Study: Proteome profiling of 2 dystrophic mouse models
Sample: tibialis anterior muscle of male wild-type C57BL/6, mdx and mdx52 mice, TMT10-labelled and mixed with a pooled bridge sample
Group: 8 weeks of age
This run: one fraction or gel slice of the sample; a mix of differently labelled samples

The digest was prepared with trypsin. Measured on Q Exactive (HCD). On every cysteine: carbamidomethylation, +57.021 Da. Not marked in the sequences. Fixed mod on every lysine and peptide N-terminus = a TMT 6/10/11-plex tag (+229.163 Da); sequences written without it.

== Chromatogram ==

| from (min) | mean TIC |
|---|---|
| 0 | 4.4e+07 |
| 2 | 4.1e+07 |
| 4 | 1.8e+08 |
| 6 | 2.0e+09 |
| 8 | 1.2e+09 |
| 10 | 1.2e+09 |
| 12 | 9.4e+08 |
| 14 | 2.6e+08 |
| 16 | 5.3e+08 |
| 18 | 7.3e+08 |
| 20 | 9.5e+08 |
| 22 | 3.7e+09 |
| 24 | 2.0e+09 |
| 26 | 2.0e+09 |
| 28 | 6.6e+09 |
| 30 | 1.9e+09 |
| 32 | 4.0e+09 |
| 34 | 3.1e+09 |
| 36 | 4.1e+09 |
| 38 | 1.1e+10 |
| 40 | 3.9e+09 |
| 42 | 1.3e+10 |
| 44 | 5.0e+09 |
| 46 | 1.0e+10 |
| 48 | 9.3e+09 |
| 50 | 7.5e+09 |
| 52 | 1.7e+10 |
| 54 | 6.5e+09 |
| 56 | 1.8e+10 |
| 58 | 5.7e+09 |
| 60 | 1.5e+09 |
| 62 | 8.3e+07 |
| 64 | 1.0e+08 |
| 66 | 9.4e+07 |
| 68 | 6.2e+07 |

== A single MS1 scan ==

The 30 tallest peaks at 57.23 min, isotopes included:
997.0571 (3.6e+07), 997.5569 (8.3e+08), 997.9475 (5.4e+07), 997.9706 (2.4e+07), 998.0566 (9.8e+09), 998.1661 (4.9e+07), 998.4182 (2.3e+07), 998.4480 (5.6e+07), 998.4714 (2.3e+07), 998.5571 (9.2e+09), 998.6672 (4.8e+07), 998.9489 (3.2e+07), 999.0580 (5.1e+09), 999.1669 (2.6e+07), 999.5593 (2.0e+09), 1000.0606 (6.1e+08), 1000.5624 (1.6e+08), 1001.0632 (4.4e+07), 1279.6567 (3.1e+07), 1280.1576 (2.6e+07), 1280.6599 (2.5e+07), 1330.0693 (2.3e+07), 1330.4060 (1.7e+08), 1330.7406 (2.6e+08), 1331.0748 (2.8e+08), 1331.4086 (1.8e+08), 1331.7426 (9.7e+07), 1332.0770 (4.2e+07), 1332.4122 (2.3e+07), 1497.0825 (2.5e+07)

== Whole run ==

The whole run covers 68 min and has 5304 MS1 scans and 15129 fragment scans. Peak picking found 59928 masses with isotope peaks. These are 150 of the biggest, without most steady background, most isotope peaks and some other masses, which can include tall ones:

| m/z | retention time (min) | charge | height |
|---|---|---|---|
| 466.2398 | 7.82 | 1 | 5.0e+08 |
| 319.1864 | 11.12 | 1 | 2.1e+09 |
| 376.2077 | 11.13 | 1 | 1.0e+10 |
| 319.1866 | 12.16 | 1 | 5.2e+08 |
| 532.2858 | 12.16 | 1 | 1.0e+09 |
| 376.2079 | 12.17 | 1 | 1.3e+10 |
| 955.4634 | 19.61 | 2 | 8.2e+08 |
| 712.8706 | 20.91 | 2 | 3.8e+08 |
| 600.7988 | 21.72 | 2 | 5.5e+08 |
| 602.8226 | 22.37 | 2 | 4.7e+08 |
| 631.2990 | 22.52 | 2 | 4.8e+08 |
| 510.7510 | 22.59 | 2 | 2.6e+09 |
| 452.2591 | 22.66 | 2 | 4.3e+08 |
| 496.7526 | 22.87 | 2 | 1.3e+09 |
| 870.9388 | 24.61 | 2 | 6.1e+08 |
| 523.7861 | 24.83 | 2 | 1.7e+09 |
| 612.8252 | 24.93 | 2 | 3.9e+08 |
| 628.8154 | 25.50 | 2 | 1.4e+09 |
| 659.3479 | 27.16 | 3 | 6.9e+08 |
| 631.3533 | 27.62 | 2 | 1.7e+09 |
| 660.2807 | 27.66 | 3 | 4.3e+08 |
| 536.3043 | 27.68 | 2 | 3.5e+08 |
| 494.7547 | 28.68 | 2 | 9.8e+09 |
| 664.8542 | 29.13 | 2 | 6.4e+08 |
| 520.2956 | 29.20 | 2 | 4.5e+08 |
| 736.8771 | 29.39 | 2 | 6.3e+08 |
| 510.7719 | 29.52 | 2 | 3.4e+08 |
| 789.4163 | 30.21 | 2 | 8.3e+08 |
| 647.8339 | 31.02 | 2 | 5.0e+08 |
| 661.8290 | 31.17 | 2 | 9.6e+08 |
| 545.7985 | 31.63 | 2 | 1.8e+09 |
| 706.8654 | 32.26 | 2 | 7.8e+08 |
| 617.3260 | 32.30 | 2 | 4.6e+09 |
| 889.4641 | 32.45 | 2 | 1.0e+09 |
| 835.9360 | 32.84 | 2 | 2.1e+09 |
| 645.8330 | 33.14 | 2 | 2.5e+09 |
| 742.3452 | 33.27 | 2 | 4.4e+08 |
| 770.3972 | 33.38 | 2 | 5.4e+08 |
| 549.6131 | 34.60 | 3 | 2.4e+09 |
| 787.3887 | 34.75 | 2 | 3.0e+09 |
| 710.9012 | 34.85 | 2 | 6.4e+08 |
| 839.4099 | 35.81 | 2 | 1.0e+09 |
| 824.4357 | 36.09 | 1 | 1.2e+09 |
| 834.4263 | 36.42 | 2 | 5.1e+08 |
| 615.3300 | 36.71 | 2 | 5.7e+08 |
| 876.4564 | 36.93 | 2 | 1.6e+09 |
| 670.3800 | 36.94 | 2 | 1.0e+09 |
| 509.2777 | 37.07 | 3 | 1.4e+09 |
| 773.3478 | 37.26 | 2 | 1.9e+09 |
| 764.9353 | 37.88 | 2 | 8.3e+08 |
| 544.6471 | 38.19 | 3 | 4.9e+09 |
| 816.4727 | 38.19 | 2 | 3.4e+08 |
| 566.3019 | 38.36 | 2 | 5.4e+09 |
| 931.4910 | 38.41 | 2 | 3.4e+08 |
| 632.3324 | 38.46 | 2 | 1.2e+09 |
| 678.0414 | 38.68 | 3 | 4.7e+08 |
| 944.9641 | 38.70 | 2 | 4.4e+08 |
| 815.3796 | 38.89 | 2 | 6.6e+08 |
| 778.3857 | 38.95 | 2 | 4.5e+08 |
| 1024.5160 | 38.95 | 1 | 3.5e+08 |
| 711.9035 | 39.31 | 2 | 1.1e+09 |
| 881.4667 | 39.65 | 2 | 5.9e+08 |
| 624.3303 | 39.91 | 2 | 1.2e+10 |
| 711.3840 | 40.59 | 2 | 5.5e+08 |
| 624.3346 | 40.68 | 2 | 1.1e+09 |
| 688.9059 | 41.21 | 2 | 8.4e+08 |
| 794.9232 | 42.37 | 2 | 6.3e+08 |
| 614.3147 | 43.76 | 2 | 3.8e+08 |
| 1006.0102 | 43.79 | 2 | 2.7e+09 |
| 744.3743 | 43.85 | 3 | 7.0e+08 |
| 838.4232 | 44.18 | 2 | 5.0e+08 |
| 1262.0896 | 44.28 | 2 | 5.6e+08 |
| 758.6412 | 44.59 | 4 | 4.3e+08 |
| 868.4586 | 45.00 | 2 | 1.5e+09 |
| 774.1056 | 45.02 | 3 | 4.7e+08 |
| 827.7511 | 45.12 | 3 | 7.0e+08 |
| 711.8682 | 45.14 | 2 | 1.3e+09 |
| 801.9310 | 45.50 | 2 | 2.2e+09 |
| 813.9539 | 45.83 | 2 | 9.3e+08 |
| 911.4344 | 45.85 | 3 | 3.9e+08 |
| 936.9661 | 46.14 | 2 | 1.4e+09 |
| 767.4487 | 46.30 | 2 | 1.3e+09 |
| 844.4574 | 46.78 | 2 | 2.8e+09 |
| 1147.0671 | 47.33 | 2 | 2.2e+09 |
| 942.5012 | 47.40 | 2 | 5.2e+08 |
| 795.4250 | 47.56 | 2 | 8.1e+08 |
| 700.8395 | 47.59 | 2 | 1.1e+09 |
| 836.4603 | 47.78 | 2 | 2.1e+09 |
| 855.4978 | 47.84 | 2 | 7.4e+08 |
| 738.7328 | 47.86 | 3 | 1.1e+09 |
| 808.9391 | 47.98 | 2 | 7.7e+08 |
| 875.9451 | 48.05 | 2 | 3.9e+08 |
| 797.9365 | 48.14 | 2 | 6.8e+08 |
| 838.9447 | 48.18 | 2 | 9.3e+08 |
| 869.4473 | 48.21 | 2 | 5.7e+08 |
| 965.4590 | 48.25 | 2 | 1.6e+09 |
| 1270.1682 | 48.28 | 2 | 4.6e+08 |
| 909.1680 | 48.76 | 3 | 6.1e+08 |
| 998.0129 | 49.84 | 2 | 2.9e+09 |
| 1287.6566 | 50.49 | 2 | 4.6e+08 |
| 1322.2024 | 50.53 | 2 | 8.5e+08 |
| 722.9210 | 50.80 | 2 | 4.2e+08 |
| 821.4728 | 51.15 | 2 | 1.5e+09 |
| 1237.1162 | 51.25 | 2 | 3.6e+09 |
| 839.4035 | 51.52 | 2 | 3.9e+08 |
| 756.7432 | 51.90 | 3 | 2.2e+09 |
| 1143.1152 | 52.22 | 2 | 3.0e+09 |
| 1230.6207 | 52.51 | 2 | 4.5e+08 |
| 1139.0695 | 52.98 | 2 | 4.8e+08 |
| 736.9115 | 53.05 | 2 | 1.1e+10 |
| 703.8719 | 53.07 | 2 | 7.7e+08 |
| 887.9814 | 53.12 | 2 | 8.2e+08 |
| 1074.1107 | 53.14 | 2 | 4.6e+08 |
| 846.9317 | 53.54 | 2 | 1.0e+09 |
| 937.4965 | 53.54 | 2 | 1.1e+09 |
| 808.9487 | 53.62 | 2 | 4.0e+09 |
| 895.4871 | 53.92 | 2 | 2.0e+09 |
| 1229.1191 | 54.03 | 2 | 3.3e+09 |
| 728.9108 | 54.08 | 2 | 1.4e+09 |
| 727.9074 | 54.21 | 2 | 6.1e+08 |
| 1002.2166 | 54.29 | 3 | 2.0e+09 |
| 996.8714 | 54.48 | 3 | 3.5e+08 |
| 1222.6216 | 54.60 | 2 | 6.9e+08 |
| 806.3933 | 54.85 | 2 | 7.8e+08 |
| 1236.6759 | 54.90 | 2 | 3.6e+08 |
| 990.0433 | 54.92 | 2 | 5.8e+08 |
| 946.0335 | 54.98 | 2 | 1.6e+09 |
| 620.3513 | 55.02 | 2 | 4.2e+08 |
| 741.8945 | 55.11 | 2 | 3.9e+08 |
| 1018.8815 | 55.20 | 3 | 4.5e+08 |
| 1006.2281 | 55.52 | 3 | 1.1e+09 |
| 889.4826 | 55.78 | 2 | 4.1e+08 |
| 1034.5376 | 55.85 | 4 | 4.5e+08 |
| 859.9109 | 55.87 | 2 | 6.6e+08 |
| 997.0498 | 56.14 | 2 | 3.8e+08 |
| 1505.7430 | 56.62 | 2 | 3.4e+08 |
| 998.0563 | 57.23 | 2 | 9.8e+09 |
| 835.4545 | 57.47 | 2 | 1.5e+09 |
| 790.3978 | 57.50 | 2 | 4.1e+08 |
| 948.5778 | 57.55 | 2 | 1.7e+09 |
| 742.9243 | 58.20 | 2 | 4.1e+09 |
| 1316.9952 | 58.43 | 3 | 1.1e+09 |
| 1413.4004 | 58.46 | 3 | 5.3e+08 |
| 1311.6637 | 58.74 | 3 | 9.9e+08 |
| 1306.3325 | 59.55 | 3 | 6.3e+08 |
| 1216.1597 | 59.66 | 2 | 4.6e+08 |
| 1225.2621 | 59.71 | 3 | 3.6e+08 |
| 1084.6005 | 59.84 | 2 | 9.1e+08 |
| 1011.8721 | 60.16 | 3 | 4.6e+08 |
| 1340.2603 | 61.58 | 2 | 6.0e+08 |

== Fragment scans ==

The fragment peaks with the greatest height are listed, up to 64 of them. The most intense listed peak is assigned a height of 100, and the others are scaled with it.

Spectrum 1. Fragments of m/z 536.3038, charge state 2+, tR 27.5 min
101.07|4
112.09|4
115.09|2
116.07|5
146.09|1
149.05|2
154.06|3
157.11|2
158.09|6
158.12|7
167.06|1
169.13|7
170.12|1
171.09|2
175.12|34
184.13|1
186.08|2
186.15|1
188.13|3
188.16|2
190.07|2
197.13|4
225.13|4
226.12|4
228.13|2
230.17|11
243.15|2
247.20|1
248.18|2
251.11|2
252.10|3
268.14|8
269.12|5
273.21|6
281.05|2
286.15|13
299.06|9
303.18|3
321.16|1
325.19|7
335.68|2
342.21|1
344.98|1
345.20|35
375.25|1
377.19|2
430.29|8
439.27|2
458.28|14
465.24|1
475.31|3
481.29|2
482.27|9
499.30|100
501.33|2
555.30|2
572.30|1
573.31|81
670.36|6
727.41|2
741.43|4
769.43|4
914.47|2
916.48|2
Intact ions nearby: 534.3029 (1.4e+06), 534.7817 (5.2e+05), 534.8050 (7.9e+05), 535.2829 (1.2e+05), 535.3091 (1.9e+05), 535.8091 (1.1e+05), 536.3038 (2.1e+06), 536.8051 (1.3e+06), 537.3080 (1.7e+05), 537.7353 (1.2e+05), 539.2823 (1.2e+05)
Leading candidate: DIDPVQR (99%)
Annotated peaks: {"y4": 499.30, "b3": 573.31, "b1": 345.20, "y1": 175.12, "b2": 458.28, "y2-17": 286.15, "tag ion": 230.17, "y4-17": 482.27, "a2": 430.29, "int PV-28": 169.13, "int PVQ": 325.19, "b4": 670.36, "y1-17": 158.09, "imm. R-17": 112.09, "imm. Q": 101.07, "int PV": 197.13, "b5": 769.43, "a5": 741.43, "y2": 303.18, "int VQ": 228.13, "y4-18": 481.29, "y6": 727.41, "y1-18": 157.11, "b3-18": 555.30}

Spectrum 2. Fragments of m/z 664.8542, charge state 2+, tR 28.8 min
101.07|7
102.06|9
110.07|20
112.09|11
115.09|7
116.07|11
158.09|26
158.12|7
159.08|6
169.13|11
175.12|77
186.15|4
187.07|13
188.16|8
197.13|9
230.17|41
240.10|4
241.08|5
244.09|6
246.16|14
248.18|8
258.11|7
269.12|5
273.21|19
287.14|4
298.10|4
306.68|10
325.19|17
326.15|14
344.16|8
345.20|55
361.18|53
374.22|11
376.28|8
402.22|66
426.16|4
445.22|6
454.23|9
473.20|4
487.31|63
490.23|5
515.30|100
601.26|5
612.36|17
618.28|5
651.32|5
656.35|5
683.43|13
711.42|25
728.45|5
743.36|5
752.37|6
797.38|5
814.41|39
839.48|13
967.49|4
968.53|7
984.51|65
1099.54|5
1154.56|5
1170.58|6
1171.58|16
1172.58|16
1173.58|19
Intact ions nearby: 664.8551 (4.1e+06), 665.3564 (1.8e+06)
Leading candidate: N[+0.9840]GLPVQEGER (99%)
Annotated peaks: {"b3": 515.30, "y1": 175.12, "b2": 402.22, "y9": 984.51, "a3": 487.31, "b1": 345.20, "y3": 361.18, "tag ion": 230.17, "y7": 814.41, "y1-17": 158.09, "b5": 711.42, "int PVQ": 325.19, "b4": 612.36, "int EG": 187.07, "b6": 839.48, "a5": 683.43, "int PV-28": 169.13, "a2": 374.22, "imm. R-17": 112.09, "int PVQE": 454.23, "imm. E": 102.06, "int PV": 197.13, "y3-17": 344.16, "imm. Q": 101.07, "int QE": 258.11, "b7": 968.53, "int EG-28": 159.08, "y4": 490.23, "y7-17": 797.38, "y5": 618.28, "y5-17": 601.26, "y4-17": 473.20, "int QE-18": 240.10, "y9-17": 967.49, "y2-17": 287.14}

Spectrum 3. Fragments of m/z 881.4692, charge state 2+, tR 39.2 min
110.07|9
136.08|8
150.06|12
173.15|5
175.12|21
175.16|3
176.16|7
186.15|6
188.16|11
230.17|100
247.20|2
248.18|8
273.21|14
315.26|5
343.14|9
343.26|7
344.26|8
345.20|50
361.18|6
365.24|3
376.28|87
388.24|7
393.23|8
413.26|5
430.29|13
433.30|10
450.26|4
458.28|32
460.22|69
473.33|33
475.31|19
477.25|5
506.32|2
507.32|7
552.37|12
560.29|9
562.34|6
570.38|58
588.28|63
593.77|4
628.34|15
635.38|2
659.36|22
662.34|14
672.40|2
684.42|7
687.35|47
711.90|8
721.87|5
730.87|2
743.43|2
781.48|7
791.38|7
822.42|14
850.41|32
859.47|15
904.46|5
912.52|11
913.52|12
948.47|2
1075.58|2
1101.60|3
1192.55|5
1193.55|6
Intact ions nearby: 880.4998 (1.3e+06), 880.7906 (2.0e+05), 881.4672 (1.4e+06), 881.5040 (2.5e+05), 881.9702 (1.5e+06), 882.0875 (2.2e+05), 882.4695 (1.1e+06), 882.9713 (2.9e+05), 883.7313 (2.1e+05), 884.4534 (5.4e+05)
Leading candidate: DDQVYPMNPPK (99%)
Annotated peaks: {"tag ion": 230.17, "y1": 376.28, "b2": 460.22, "b3": 588.28, "y3": 570.38, "b1": 345.20, "b4": 687.35, "y2": 473.33, "b5": 850.41, "a4": 659.36, "a5": 822.42, "y6 M+1": 913.52, "y3-18": 552.37, "y6": 912.52, "int PMN": 343.14, "a3": 560.29, "imm. Y": 136.08, "y4": 684.42, "b8 M+1": 1193.55, "b8": 1192.55, "y7": 1075.58}

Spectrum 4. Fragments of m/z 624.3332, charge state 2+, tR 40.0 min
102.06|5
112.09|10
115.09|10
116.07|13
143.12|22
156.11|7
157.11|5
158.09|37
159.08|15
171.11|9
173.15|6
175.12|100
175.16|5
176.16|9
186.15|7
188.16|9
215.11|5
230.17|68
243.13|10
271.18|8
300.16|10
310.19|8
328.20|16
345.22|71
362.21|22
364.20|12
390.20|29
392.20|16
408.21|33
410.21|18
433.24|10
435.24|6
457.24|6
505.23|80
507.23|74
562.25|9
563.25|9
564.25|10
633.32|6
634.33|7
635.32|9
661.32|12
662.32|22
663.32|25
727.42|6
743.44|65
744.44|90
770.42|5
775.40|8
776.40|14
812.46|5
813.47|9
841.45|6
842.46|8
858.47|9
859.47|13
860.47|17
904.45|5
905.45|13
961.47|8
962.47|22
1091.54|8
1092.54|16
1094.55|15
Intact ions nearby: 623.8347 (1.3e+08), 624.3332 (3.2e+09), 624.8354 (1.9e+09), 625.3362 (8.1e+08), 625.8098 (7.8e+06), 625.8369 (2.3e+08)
Leading candidate: CN[+0.9840]GVLEGIR (99%)
Annotated peaks: {"y1": 175.12, "b2": 505.23, "y3": 345.22, "tag ion": 230.17, "y7": 743.44, "y1-17": 158.09, "b1": 390.20, "a1": 362.21, "y3-17": 328.20, "b4": 661.32, "imm. R-17": 112.09, "int LEG": 300.16, "b3": 562.25, "y8": 858.47, "y2-17": 271.18, "a4": 633.32, "y4-17": 457.24, "y1-18": 157.11, "imm. E": 102.06}

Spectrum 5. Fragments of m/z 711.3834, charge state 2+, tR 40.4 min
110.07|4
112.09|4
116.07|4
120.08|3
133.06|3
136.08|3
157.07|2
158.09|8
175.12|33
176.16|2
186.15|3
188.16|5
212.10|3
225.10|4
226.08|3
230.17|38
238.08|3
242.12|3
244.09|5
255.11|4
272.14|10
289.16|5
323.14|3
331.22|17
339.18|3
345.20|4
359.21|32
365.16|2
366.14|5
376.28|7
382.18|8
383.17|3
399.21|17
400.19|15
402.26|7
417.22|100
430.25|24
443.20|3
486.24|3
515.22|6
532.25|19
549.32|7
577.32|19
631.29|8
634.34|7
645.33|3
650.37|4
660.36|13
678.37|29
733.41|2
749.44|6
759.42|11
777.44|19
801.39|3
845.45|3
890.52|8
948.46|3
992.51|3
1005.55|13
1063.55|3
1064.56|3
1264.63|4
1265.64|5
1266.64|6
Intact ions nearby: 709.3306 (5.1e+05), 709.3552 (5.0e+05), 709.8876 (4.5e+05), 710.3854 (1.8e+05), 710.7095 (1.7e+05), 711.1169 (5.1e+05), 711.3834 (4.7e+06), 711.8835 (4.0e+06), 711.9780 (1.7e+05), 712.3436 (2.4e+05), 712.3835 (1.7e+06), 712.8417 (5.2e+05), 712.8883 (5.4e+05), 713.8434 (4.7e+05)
Leading candidate: EAFTVIDQNR (99%)
Annotated peaks: {"y3": 417.22, "tag ion": 230.17, "y1": 175.12, "b1": 359.21, "b4": 678.37, "b2": 430.25, "b5": 777.44, "b3": 577.32, "y4": 532.25, "a1": 331.22, "y3-18": 399.21, "y3-17": 400.19, "b4-18": 660.36, "b7": 1005.55, "b5-18": 759.42, "y2-17": 272.14, "y1-17": 158.09, "b6": 890.52, "a2": 402.26, "a3": 549.32, "y4-17": 515.22, "a5": 749.44, "y2": 289.16, "int DQ": 244.09, "imm. R-17": 112.09, "a4": 650.37, "y7": 845.45, "y9 M+1": 1064.56, "y9": 1063.55, "imm. F": 120.08, "y8": 992.51, "y5": 645.33}

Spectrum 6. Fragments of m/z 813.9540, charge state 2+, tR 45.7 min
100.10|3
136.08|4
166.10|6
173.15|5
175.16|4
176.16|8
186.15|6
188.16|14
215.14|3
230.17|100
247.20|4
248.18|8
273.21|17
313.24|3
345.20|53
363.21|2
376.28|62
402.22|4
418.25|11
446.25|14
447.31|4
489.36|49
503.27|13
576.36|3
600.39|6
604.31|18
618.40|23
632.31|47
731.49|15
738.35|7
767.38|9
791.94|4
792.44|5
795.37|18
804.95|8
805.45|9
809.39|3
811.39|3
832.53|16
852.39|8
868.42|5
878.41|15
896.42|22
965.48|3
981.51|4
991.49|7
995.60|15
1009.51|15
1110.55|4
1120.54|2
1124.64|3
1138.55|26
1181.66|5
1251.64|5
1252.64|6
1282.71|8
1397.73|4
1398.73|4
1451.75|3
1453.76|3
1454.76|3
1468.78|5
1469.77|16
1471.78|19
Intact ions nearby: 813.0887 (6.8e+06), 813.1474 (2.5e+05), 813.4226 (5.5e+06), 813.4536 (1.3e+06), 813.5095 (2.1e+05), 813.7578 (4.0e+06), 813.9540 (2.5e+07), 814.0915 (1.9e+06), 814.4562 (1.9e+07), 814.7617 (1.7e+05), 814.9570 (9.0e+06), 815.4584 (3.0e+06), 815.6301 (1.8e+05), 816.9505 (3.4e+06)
Leading candidate: DTGEYTLELK (99%)
Annotated peaks: {"tag ion": 230.17, "y1": 376.28, "b1": 345.20, "y2": 489.36, "b4": 632.31, "b8": 1138.55, "y3": 618.40, "b6": 896.42, "a4": 604.31, "b5": 795.37, "y5": 832.53, "y4": 731.49, "b6-18": 878.41, "b7": 1009.51, "y6": 995.60, "b2": 446.25, "b3": 503.27, "a2": 418.25, "a5": 767.38, "parent-18(2+) M+1": 805.45, "y9": 1282.71, "parent-18(2+)": 804.95, "b7-18": 991.49, "b9 M+1": 1252.64, "y3-18": 600.39, "y8": 1181.66, "a6": 868.42, "b9": 1251.64, "a8": 1110.55, "imm. Y": 136.08, "a7": 981.51, "int TL": 215.14, "y7": 1124.64, "b8-18": 1120.54}

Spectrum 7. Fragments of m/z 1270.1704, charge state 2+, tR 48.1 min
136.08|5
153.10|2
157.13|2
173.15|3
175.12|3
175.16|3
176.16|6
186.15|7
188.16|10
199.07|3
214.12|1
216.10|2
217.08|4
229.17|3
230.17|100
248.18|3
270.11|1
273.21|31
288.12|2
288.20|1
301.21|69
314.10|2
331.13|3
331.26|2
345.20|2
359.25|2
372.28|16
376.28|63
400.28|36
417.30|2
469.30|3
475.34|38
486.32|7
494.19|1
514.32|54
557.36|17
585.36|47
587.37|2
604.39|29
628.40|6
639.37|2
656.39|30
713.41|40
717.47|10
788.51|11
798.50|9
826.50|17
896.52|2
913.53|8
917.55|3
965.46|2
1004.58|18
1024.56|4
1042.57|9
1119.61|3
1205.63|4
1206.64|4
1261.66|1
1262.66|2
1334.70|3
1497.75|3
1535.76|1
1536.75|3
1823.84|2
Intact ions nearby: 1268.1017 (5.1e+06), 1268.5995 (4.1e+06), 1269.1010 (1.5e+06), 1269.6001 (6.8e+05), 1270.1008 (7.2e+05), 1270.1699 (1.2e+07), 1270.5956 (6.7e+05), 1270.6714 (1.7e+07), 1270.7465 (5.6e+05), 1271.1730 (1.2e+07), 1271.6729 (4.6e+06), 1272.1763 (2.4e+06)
Leading candidate: AVNAAGLSEYSQDSEAIEVK (99%)
Annotated peaks: {"tag ion": 230.17, "b1": 301.21, "y1": 376.28, "b3": 514.32, "b4": 585.36, "b6": 713.41, "y2": 475.34, "b2": 400.28, "a1": 273.21, "b5": 656.39, "y3": 604.39, "y7": 1004.58, "a4": 557.36, "b7": 826.50, "a2": 372.28, "y5": 788.51, "y4": 717.47, "a7": 798.50, "b9": 1042.57, "b8": 913.53, "a3": 486.32, "a5": 628.40, "imm. Y": 136.08, "int SE": 217.08, "b9-18": 1024.56, "y8": 1119.61, "int SQD": 331.13, "y6": 917.55, "y10": 1334.70, "int SE-18": 199.07, "y11": 1497.75, "b5-17": 639.37, "int SEA": 288.12, "int SQ": 216.10, "y1-17": 359.25, "int VN": 214.12, "int YSQD": 494.19, "parent-17(2+)": 1261.66, "b13": 1535.76, "int SEA-18": 270.11}

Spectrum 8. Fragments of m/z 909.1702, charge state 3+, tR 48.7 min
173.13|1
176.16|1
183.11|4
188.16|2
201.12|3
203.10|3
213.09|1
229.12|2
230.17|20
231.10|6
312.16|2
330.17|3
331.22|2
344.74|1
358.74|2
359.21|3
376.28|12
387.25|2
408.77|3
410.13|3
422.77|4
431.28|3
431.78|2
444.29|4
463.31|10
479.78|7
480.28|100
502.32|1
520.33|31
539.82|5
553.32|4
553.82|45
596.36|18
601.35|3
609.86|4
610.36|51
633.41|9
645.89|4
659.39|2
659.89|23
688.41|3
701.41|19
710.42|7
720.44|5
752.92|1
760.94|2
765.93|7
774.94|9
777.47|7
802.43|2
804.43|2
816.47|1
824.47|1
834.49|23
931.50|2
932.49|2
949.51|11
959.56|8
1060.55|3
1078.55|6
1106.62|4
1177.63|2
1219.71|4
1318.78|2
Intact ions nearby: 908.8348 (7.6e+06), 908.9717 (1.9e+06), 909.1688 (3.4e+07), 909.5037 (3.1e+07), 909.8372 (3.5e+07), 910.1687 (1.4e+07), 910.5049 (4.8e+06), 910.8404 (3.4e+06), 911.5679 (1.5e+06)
Leading candidate: EKGADFLVTEVEN[+0.9840]GGSLGSK (99%)
Annotated peaks: {"b5(2+)": 480.28, "b7(2+)": 610.36, "b6(2+)": 553.82, "y3": 520.33, "b8(2+)": 659.89, "y7": 834.49, "tag ion": 230.17, "b9-18(2+)": 701.41, "y1": 376.28, "y8": 949.51, "y2": 463.31, "y4": 633.41, "b10(2+)": 774.94, "b5": 959.56, "y6": 777.47, "b10-18(2+)": 765.93, "b9(2+)": 710.42, "int TE": 231.10, "y9": 1078.55, "y5": 720.44, "b7": 1219.71, "int VT-18": 183.11, "b4(2+)": 422.77, "b6": 1106.62, "int VT": 201.12, "b1": 359.21, "int VTE": 330.17, "y9-18": 1060.55, "b7-18(2+)": 601.35, "int TE-28": 203.10, "int VTE-18": 312.16, "b8": 1318.78, "y10": 1177.63, "int EV": 229.12, "y8-18": 931.50, "y8-17": 932.49, "b2(2+)": 358.74, "a1": 331.22, "b3(2+)": 387.25, "y7-18": 816.47, "b11(2+)": 824.47, "y3-18": 502.32, "int VT-28": 173.13, "int TE-18": 213.09}

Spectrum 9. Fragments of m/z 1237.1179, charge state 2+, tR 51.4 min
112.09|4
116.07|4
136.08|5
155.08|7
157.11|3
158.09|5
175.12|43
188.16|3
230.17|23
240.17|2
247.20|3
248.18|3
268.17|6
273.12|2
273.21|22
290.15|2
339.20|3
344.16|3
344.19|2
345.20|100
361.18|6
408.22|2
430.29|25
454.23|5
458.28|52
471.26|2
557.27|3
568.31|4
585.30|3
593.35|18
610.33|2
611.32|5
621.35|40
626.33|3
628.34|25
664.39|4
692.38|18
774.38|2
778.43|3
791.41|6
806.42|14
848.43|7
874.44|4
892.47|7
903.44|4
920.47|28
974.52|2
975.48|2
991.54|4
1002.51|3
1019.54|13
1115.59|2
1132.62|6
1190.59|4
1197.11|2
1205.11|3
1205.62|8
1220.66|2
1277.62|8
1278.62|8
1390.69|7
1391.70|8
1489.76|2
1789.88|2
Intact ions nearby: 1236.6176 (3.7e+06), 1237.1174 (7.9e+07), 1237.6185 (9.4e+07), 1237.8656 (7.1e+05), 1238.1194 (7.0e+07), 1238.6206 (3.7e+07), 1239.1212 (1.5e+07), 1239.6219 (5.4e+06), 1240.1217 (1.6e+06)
Leading candidate: DLYANNVLSGGTTM[+15.9949]YPGIADR (99%)
Annotated peaks: {"b1": 345.20, "b2": 458.28, "y1": 175.12, "b3": 621.35, "b6": 920.47, "y6": 628.34, "a2": 430.29, "tag ion": 230.17, "a3": 593.35, "b4": 692.38, "b5": 806.42, "b7": 1019.54, "y13-64 M+1": 1278.62, "y14-64 M+1": 1391.70, "y13-64": 1277.62, "y14-64": 1390.69, "int PG": 155.08, "a6": 892.47, "y7": 791.41, "b8": 1132.62, "y3": 361.18, "int PGI": 268.17, "y1-17": 158.09, "imm. Y": 136.08, "y6-17": 611.32, "int PGIAD": 454.23, "a7": 991.54, "y12-64": 1190.59, "a4": 664.39, "imm. R-17": 112.09, "b6-17": 903.44, "y8-64": 874.44, "int PGIA": 339.20, "y3-17": 344.16, "a5": 778.43, "b7-17": 1002.51, "parent-64(2+)": 1205.11, "y1-18": 157.11, "y2-17": 273.12, "y6-18": 610.33, "y15-64": 1489.76, "y2": 290.15, "y9-64": 975.48, "b8-17": 1115.59, "y7-17": 774.38}

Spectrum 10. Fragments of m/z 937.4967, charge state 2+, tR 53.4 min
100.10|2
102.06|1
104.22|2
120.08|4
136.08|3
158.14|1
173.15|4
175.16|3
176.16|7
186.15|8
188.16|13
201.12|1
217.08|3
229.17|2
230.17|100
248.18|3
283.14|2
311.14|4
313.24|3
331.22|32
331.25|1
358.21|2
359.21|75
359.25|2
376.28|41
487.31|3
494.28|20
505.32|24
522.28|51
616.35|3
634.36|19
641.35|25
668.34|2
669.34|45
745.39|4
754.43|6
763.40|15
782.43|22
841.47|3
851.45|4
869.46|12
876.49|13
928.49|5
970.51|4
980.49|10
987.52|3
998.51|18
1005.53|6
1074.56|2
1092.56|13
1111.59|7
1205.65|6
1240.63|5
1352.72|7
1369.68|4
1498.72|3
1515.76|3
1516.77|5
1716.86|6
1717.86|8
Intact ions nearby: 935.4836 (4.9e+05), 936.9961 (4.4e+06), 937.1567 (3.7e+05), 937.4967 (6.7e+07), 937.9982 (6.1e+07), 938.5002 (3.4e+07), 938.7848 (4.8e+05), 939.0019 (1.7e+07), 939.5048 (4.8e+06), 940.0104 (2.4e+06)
Leading candidate: EYFLSEIEEEK (99%)
Annotated peaks: {"tag ion": 230.17, "b1": 359.21, "b2": 522.28, "b3": 669.34, "y1": 376.28, "a1": 331.22, "a3": 641.35, "y2": 505.32, "b4": 782.43, "a2": 494.28, "y3": 634.36, "b6": 998.51, "y4": 763.40, "y5": 876.49, "y7": 1092.56, "b5": 869.46, "b6-18": 980.49, "y9": 1352.72, "b7": 1111.59, "a4": 754.43, "y8": 1205.65, "y6": 1005.53, "b8": 1240.63, "parent-18(2+)": 928.49, "a6": 970.51, "y4-18": 745.39, "b5-18": 851.45, "b9": 1369.68, "int YF": 311.14, "imm. F": 120.08, "y3-18": 616.35, "y2-18": 487.31, "b10": 1498.72, "imm. Y": 136.08, "int SE": 217.08, "y6-18": 987.52, "a5": 841.47, "int YF-28": 283.14, "y9-17(2+)": 668.34, "y7-18": 1074.56, "y1-17": 359.25, "int LS": 201.12, "imm. E": 102.06}

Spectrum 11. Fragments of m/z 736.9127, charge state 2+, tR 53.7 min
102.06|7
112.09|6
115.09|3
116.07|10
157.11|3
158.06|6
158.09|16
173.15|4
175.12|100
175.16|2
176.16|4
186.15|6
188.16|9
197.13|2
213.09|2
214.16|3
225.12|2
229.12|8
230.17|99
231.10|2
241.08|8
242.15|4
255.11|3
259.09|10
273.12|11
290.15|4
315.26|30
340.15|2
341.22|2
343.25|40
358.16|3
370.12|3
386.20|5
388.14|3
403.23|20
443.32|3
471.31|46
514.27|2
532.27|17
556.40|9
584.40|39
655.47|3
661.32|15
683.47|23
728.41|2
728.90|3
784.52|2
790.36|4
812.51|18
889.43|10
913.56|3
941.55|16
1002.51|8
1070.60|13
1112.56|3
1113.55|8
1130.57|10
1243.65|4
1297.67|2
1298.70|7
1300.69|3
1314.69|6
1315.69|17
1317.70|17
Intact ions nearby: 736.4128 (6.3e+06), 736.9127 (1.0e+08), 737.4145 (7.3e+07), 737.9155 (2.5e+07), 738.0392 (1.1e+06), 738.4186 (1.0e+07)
Leading candidate: IQLVEEELDR (99%)
Annotated peaks: {"y1": 175.12, "tag ion": 230.17, "b2": 471.31, "b1": 343.25, "b3": 584.40, "a1": 315.26, "b4": 683.47, "y3": 403.23, "b5": 812.51, "y4": 532.27, "b6": 941.55, "y1-17": 158.09, "y5": 661.32, "b7": 1070.60, "y2-17": 273.12, "y7": 889.43, "y9": 1130.57, "int EE": 259.09, "a3": 556.40, "y8": 1002.51, "y9-17": 1113.55, "int EE-18": 241.08, "int VE": 229.12, "imm. E": 102.06, "b9": 1298.70, "imm. R-17": 112.09, "y3-17": 386.20, "y6": 790.36, "int QL": 242.15, "y2": 290.15, "int QL-28": 214.16, "y9-18": 1112.56, "a2": 443.32, "int EEE-18": 370.12, "y1-18": 157.11, "int EEE": 388.14, "int VEE": 358.16, "parent-17(2+) M+1": 728.90, "a4": 655.47, "a6": 913.56, "y4-18": 514.27, "a5": 784.52, "int QLV": 341.22, "parent-17(2+)": 728.41, "int VEE-18": 340.15, "int EE-28": 231.10}

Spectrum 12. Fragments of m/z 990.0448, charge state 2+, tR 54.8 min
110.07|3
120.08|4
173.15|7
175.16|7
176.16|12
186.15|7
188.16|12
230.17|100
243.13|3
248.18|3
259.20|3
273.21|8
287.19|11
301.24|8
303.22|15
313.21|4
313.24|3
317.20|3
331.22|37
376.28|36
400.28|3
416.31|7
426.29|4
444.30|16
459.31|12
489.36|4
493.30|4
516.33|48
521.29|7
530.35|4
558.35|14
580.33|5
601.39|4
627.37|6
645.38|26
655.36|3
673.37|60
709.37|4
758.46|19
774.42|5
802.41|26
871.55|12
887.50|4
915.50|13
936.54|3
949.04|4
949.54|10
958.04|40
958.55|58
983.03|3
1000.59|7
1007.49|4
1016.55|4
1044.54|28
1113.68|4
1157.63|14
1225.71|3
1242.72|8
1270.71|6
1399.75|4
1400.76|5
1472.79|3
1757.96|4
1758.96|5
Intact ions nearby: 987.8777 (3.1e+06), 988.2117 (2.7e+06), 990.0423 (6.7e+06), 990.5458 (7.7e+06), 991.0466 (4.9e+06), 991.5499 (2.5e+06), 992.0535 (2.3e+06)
Leading candidate: TLNDELEIIEGM[+15.9949]K (99%)
Annotated peaks: {"tag ion": 230.17, "b4": 673.37, "parent-64(2+) M+1": 958.55, "y3-64": 516.33, "parent-64(2+)": 958.04, "b1": 331.22, "y1": 376.28, "b7": 1044.54, "b5": 802.41, "a4": 645.38, "y5-64": 758.46, "b2": 444.30, "a1": 303.22, "b3": 558.35, "b8": 1157.63, "b6": 915.50, "y6-64": 871.55, "y2-64": 459.31, "a9": 1242.72, "a2": 416.31, "y7-64": 1000.59, "b9": 1270.71, "y3": 580.33, "a5": 774.42, "b10 M+1": 1400.76, "b10": 1399.75, "a6": 887.50, "a7": 1016.55, "b2-18": 426.29, "a3": 530.35, "y4": 709.37, "b4-18": 655.36}

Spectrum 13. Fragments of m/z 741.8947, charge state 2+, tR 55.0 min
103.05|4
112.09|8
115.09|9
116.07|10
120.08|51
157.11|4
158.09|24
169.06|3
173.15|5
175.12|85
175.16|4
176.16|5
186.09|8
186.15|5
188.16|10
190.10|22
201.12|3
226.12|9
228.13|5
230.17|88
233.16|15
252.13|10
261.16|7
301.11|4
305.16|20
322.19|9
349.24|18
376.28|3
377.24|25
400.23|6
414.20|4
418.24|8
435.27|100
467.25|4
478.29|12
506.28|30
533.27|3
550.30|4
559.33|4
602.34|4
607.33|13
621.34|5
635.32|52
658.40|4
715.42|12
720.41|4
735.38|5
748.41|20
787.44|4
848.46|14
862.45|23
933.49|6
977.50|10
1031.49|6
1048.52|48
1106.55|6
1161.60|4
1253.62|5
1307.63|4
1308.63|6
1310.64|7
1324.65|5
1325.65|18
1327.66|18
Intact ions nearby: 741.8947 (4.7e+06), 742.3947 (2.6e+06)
Leading candidate: FEELNADLFR (99%)
Annotated peaks: {"y3": 435.27, "tag ion": 230.17, "y1": 175.12, "b3": 635.32, "imm. F": 120.08, "b7": 1048.52, "b2": 506.28, "b1": 377.24, "y1-17": 158.09, "b5": 862.45, "b4": 748.41, "y2-17": 305.16, "a1": 349.24, "int LF-28": 233.16, "y7": 848.46, "a3": 607.33, "a2": 478.29, "y8": 977.50, "y2": 322.19, "y3-17": 418.24, "int NA": 186.09, "imm. R-17": 112.09, "int LF": 261.16, "b6": 933.49, "b7-17": 1031.49, "y9": 1106.55, "y5": 621.34, "int LN": 228.13, "y6": 735.38, "int NAD": 301.11, "b8": 1161.60, "y4": 550.30, "y1-18": 157.11, "a4": 720.41, "int LNAD": 414.20, "y4-17": 533.27}

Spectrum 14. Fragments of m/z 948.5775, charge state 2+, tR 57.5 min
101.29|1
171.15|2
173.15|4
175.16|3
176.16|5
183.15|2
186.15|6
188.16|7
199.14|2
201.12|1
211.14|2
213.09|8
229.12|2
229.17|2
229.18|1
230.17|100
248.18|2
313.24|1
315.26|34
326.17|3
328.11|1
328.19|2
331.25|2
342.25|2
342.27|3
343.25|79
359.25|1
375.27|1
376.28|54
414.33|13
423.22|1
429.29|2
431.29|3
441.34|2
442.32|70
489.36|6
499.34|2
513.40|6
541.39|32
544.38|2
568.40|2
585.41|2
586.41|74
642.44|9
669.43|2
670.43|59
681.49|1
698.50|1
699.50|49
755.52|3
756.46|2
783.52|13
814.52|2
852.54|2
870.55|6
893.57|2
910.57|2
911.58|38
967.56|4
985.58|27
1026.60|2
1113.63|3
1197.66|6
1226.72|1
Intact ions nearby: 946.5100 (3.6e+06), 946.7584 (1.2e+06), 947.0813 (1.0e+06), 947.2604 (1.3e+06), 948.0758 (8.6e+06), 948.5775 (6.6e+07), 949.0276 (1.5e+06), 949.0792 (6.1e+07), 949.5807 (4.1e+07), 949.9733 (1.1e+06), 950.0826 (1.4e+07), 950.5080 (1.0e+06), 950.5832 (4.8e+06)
Leading candidate: LVVEISDPDLPLK (99%)
Annotated peaks: {"tag ion": 230.17, "b1": 343.25, "y3": 586.41, "b2": 442.32, "b4": 670.43, "y1": 376.28, "y4": 699.50, "y6": 911.58, "a1": 315.26, "b3": 541.39, "b7": 985.58, "b5": 783.52, "a2": 414.33, "a4": 642.44, "int DP": 213.09, "y2": 489.36, "b6": 870.55, "b9": 1197.66, "a3": 513.40, "b7-18": 967.56, "int PDL": 326.17, "a5": 755.52, "y8": 1113.63, "int VVE": 328.19, "int LP-28": 183.15, "int VV": 199.14, "y5": 814.52, "int VE": 229.12, "y3-18": 568.40, "int LP": 211.14, "y6-18": 893.57, "int VV-28": 171.15, "b6-18": 852.54, "y7": 1026.60, "int DPD": 328.11, "y1-17": 359.25, "y4-18": 681.49, "y9": 1226.72, "int IS": 201.12, "int PDLP": 423.22}

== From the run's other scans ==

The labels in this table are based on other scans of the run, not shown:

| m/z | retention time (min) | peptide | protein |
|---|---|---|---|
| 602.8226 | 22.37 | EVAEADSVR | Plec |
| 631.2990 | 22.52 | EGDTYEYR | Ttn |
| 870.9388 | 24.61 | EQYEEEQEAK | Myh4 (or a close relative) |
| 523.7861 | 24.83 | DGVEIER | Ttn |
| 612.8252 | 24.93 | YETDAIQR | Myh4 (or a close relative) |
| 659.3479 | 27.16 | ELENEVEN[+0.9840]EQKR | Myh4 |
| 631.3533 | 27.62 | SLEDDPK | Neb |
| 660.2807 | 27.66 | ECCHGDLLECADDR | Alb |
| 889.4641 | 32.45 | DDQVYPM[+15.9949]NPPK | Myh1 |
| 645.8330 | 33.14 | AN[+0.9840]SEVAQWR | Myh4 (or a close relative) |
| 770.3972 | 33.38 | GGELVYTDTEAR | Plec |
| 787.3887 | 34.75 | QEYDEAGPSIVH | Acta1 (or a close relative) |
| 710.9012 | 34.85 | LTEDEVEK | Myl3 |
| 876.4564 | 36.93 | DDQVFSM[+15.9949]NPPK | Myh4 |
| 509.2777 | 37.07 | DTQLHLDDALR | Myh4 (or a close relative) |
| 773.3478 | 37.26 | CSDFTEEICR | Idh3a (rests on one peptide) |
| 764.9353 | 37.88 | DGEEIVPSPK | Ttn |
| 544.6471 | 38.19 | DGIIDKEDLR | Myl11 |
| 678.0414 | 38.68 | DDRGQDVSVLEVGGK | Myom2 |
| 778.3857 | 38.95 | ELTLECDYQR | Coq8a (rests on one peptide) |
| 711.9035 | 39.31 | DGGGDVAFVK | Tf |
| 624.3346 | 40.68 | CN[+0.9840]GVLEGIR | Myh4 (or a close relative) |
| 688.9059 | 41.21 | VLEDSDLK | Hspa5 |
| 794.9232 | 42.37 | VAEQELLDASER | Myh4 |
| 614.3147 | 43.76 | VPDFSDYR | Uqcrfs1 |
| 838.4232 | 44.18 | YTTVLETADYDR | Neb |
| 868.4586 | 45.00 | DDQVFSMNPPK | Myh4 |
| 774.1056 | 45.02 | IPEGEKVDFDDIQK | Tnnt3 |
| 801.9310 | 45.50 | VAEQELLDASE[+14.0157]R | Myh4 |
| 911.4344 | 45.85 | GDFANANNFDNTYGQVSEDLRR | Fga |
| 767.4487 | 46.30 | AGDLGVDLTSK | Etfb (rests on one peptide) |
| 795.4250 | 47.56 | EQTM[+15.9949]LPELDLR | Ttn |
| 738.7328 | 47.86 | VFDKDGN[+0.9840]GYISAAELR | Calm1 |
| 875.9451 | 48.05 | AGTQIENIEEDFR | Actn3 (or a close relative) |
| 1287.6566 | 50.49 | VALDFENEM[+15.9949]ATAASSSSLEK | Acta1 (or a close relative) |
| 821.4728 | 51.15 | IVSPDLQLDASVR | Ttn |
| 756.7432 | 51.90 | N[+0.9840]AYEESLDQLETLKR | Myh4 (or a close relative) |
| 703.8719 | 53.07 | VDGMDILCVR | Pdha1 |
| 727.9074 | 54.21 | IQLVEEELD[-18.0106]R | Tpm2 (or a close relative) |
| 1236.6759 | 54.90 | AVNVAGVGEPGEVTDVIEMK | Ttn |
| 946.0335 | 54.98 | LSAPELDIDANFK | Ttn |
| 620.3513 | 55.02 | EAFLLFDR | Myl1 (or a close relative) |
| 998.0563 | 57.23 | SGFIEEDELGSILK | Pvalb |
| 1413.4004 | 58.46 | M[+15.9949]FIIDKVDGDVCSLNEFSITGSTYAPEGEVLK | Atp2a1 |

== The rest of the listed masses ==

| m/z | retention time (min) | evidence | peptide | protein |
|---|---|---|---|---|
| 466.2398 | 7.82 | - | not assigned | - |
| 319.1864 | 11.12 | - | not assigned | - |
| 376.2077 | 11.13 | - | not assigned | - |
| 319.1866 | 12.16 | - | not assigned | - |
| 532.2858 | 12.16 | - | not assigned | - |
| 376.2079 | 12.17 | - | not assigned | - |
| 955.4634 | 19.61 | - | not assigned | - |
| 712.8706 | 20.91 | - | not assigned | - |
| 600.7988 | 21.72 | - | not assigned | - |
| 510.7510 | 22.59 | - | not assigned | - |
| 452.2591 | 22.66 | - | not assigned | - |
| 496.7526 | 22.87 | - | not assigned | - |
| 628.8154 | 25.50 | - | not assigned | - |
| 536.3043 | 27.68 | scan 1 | DIDPVQR | Phkb |
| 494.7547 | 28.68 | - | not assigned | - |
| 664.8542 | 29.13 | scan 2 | N[+0.9840]GLPVQEGER | Mybpc1 |
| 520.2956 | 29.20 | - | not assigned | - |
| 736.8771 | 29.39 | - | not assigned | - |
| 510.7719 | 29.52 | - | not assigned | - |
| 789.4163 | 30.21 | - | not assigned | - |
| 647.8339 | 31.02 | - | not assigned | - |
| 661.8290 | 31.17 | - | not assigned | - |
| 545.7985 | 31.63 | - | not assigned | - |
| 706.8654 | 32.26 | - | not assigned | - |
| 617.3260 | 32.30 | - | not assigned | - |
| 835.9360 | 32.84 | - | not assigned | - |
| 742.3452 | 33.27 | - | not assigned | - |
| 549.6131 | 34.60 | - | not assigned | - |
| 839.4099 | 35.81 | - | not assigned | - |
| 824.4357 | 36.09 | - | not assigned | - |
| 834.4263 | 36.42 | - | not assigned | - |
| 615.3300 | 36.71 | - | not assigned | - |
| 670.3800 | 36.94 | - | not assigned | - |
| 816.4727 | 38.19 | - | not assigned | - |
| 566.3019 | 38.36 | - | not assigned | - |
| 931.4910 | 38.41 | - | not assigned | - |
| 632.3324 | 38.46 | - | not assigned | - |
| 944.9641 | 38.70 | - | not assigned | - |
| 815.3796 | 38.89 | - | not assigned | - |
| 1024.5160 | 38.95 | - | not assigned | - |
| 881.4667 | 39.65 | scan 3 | DDQVYPMNPPK | Myh1 |
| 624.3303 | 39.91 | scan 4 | CN[+0.9840]GVLEGIR | Myh4 (or a close relative) |
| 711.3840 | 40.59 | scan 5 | EAFTVIDQNR | Myl11 |
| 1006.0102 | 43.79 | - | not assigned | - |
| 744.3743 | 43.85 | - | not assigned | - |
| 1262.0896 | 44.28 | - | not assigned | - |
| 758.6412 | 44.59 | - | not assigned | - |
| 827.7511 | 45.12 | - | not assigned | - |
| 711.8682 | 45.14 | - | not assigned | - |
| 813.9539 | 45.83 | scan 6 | DTGEYTLELK | Ttn |
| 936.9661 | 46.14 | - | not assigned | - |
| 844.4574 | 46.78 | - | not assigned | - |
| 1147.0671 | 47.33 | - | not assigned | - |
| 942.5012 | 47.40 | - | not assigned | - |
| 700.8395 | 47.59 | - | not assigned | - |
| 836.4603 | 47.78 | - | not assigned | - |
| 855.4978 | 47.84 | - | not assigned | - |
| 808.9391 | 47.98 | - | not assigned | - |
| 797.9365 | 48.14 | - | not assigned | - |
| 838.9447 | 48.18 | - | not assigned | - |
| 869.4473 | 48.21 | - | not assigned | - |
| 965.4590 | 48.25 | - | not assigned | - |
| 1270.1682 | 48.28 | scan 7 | AVNAAGLSEYSQDSEAIEVK | Myom1 |
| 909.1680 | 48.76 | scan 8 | EKGADFLVTEVEN[+0.9840]GGSLGSK | Pkm |
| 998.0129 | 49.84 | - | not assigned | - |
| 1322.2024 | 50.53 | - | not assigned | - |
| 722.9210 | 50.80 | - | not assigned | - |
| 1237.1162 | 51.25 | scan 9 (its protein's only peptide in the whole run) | DLYANNVLSGGTTM[+15.9949]YPGIADR | Acta2 (or a close relative) (rests on one peptide) |
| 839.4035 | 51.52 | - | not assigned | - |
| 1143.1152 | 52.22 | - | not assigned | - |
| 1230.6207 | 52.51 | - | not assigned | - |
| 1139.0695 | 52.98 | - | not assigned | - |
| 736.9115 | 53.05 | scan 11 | IQLVEEELDR | Tpm2 (or a close relative) |
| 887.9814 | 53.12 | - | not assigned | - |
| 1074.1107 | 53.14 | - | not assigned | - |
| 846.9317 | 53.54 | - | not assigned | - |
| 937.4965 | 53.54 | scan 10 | EYFLSEIEEEK | Klhl41 |
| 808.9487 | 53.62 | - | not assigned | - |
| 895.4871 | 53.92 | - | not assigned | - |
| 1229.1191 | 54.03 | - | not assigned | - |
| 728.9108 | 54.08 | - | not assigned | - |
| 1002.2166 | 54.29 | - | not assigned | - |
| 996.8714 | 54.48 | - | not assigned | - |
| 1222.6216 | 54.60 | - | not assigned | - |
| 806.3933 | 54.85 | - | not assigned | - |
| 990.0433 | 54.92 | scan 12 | TLNDELEIIEGM[+15.9949]K | Hspd1 |
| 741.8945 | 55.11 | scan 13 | FEELNADLFR | Hspa8 (or a close relative) |
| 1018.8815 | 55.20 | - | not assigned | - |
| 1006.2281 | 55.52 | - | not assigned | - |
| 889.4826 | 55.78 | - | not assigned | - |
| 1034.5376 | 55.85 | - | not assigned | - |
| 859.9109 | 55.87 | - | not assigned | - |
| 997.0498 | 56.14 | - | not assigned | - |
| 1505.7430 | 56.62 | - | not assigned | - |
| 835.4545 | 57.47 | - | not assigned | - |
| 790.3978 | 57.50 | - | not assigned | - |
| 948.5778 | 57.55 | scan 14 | LVVEISDPDLPLK | Mybpc2 |
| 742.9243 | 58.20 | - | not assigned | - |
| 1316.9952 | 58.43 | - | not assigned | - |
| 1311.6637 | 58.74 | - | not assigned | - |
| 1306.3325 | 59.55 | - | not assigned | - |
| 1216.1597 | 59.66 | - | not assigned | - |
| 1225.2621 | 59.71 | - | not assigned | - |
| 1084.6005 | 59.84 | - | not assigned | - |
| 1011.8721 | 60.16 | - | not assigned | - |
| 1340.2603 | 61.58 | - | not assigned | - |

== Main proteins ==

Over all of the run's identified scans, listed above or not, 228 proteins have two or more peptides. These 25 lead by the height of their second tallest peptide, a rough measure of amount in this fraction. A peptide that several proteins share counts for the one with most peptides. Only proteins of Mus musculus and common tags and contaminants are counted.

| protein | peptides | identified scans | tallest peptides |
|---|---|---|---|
| Actin, alpha skeletal muscle (Acta1, P68134) | 15 | 65 | 7.4e+09 5.5e+09 3.0e+09 |
| Myosin-4 (Myh4, Q5SX39) | 74 | 167 | 1.2e+10 2.5e+09 2.2e+09 |
| Titin (Ttn, A2ASS6) | 155 | 209 | 1.7e+09 1.6e+09 1.5e+09 |
| Myosin regulatory light chain 11 (Myl11, P97457) | 10 | 27 | 4.9e+09 5.5e+08 1.7e+08 |
| Nebulin (Neb, A0A571BF58) | 33 | 45 | 1.7e+09 5.0e+08 2.4e+08 |
| Plectin (Plec, Q9QXS1) | 8 | 12 | 5.4e+08 4.7e+08 2.0e+07 |
| Myosin light chain 1/3, skeletal muscle isoform (Myl1, P05977) | 5 | 12 | 4.2e+08 3.3e+08 1.0e+08 |
| Albumin (Alb, P07724) | 5 | 8 | 4.3e+08 3.0e+08 1.4e+07 |
| 60 kDa heat shock protein, mitochondrial (Hspd1, P63038) | 3 | 6 | 5.8e+08 2.6e+08 4.0e+06 |
| Sarcoplasmic/endoplasmic reticulum calcium ATPase 1 (Atp2a1, Q8R429) | 12 | 19 | 5.3e+08 2.4e+08 2.3e+08 |
| Tropomyosin beta chain (Tpm2, P58774) | 16 | 29 | 1.1e+10 2.2e+08 1.3e+08 |
| Filamin-C (Flnc, Q8VHX6) | 12 | 18 | 2.1e+08 1.9e+08 7.4e+07 |
| Parvalbumin alpha (Pvalb, P32848) | 8 | 19 | 9.8e+09 1.8e+08 1.0e+08 |
| Myosin-1 (Myh1, Q5SX40) | 22 | 37 | 1.0e+09 1.6e+08 1.4e+08 |
| Alpha-actinin-3 (Actn3, O88990) | 9 | 12 | 3.9e+08 1.4e+08 3.6e+07 |
| Heat shock cognate 71 kDa protein (Hspa8, P63017) | 10 | 10 | 3.9e+08 1.4e+08 7.3e+07 |
| Malate dehydrogenase, cytoplasmic (Mdh1, P14152) | 4 | 7 | 2.2e+08 1.4e+08 6.5e+07 |
| Beta-enolase (Eno3, P21550) | 8 | 10 | 1.7e+08 1.0e+08 1.4e+07 |
| ADP/ATP translocase 1 (Slc25a4, P48962) | 4 | 7 | 2.8e+08 1.0e+08 2.2e+07 |
| Sarcoplasmic/endoplasmic reticulum calcium ATPase 2 (Atp2a2, O55143) | 3 | 3 | 1.5e+08 1.0e+08 2.7e+06 |
| Glyceraldehyde-3-phosphate dehydrogenase (Gapdh, P16858) | 3 | 7 | 1.7e+08 9.2e+07 3.0e+07 |
| Glycogen phosphorylase, muscle form (Pygm, Q9WUB3) | 10 | 11 | 8.7e+07 7.9e+07 6.5e+07 |
| Sarcalumenin (Srl, Q7TQ48) | 8 | 9 | 1.7e+08 7.3e+07 2.0e+07 |
| Creatine kinase M-type (Ckm, P07310) | 11 | 15 | 1.3e+08 7.1e+07 4.3e+07 |
| ATP synthase F(1) complex subunit alpha, mitochondrial (Atp5f1a, Q03265) | 8 | 9 | 2.7e+08 7.1e+07 4.4e+07 |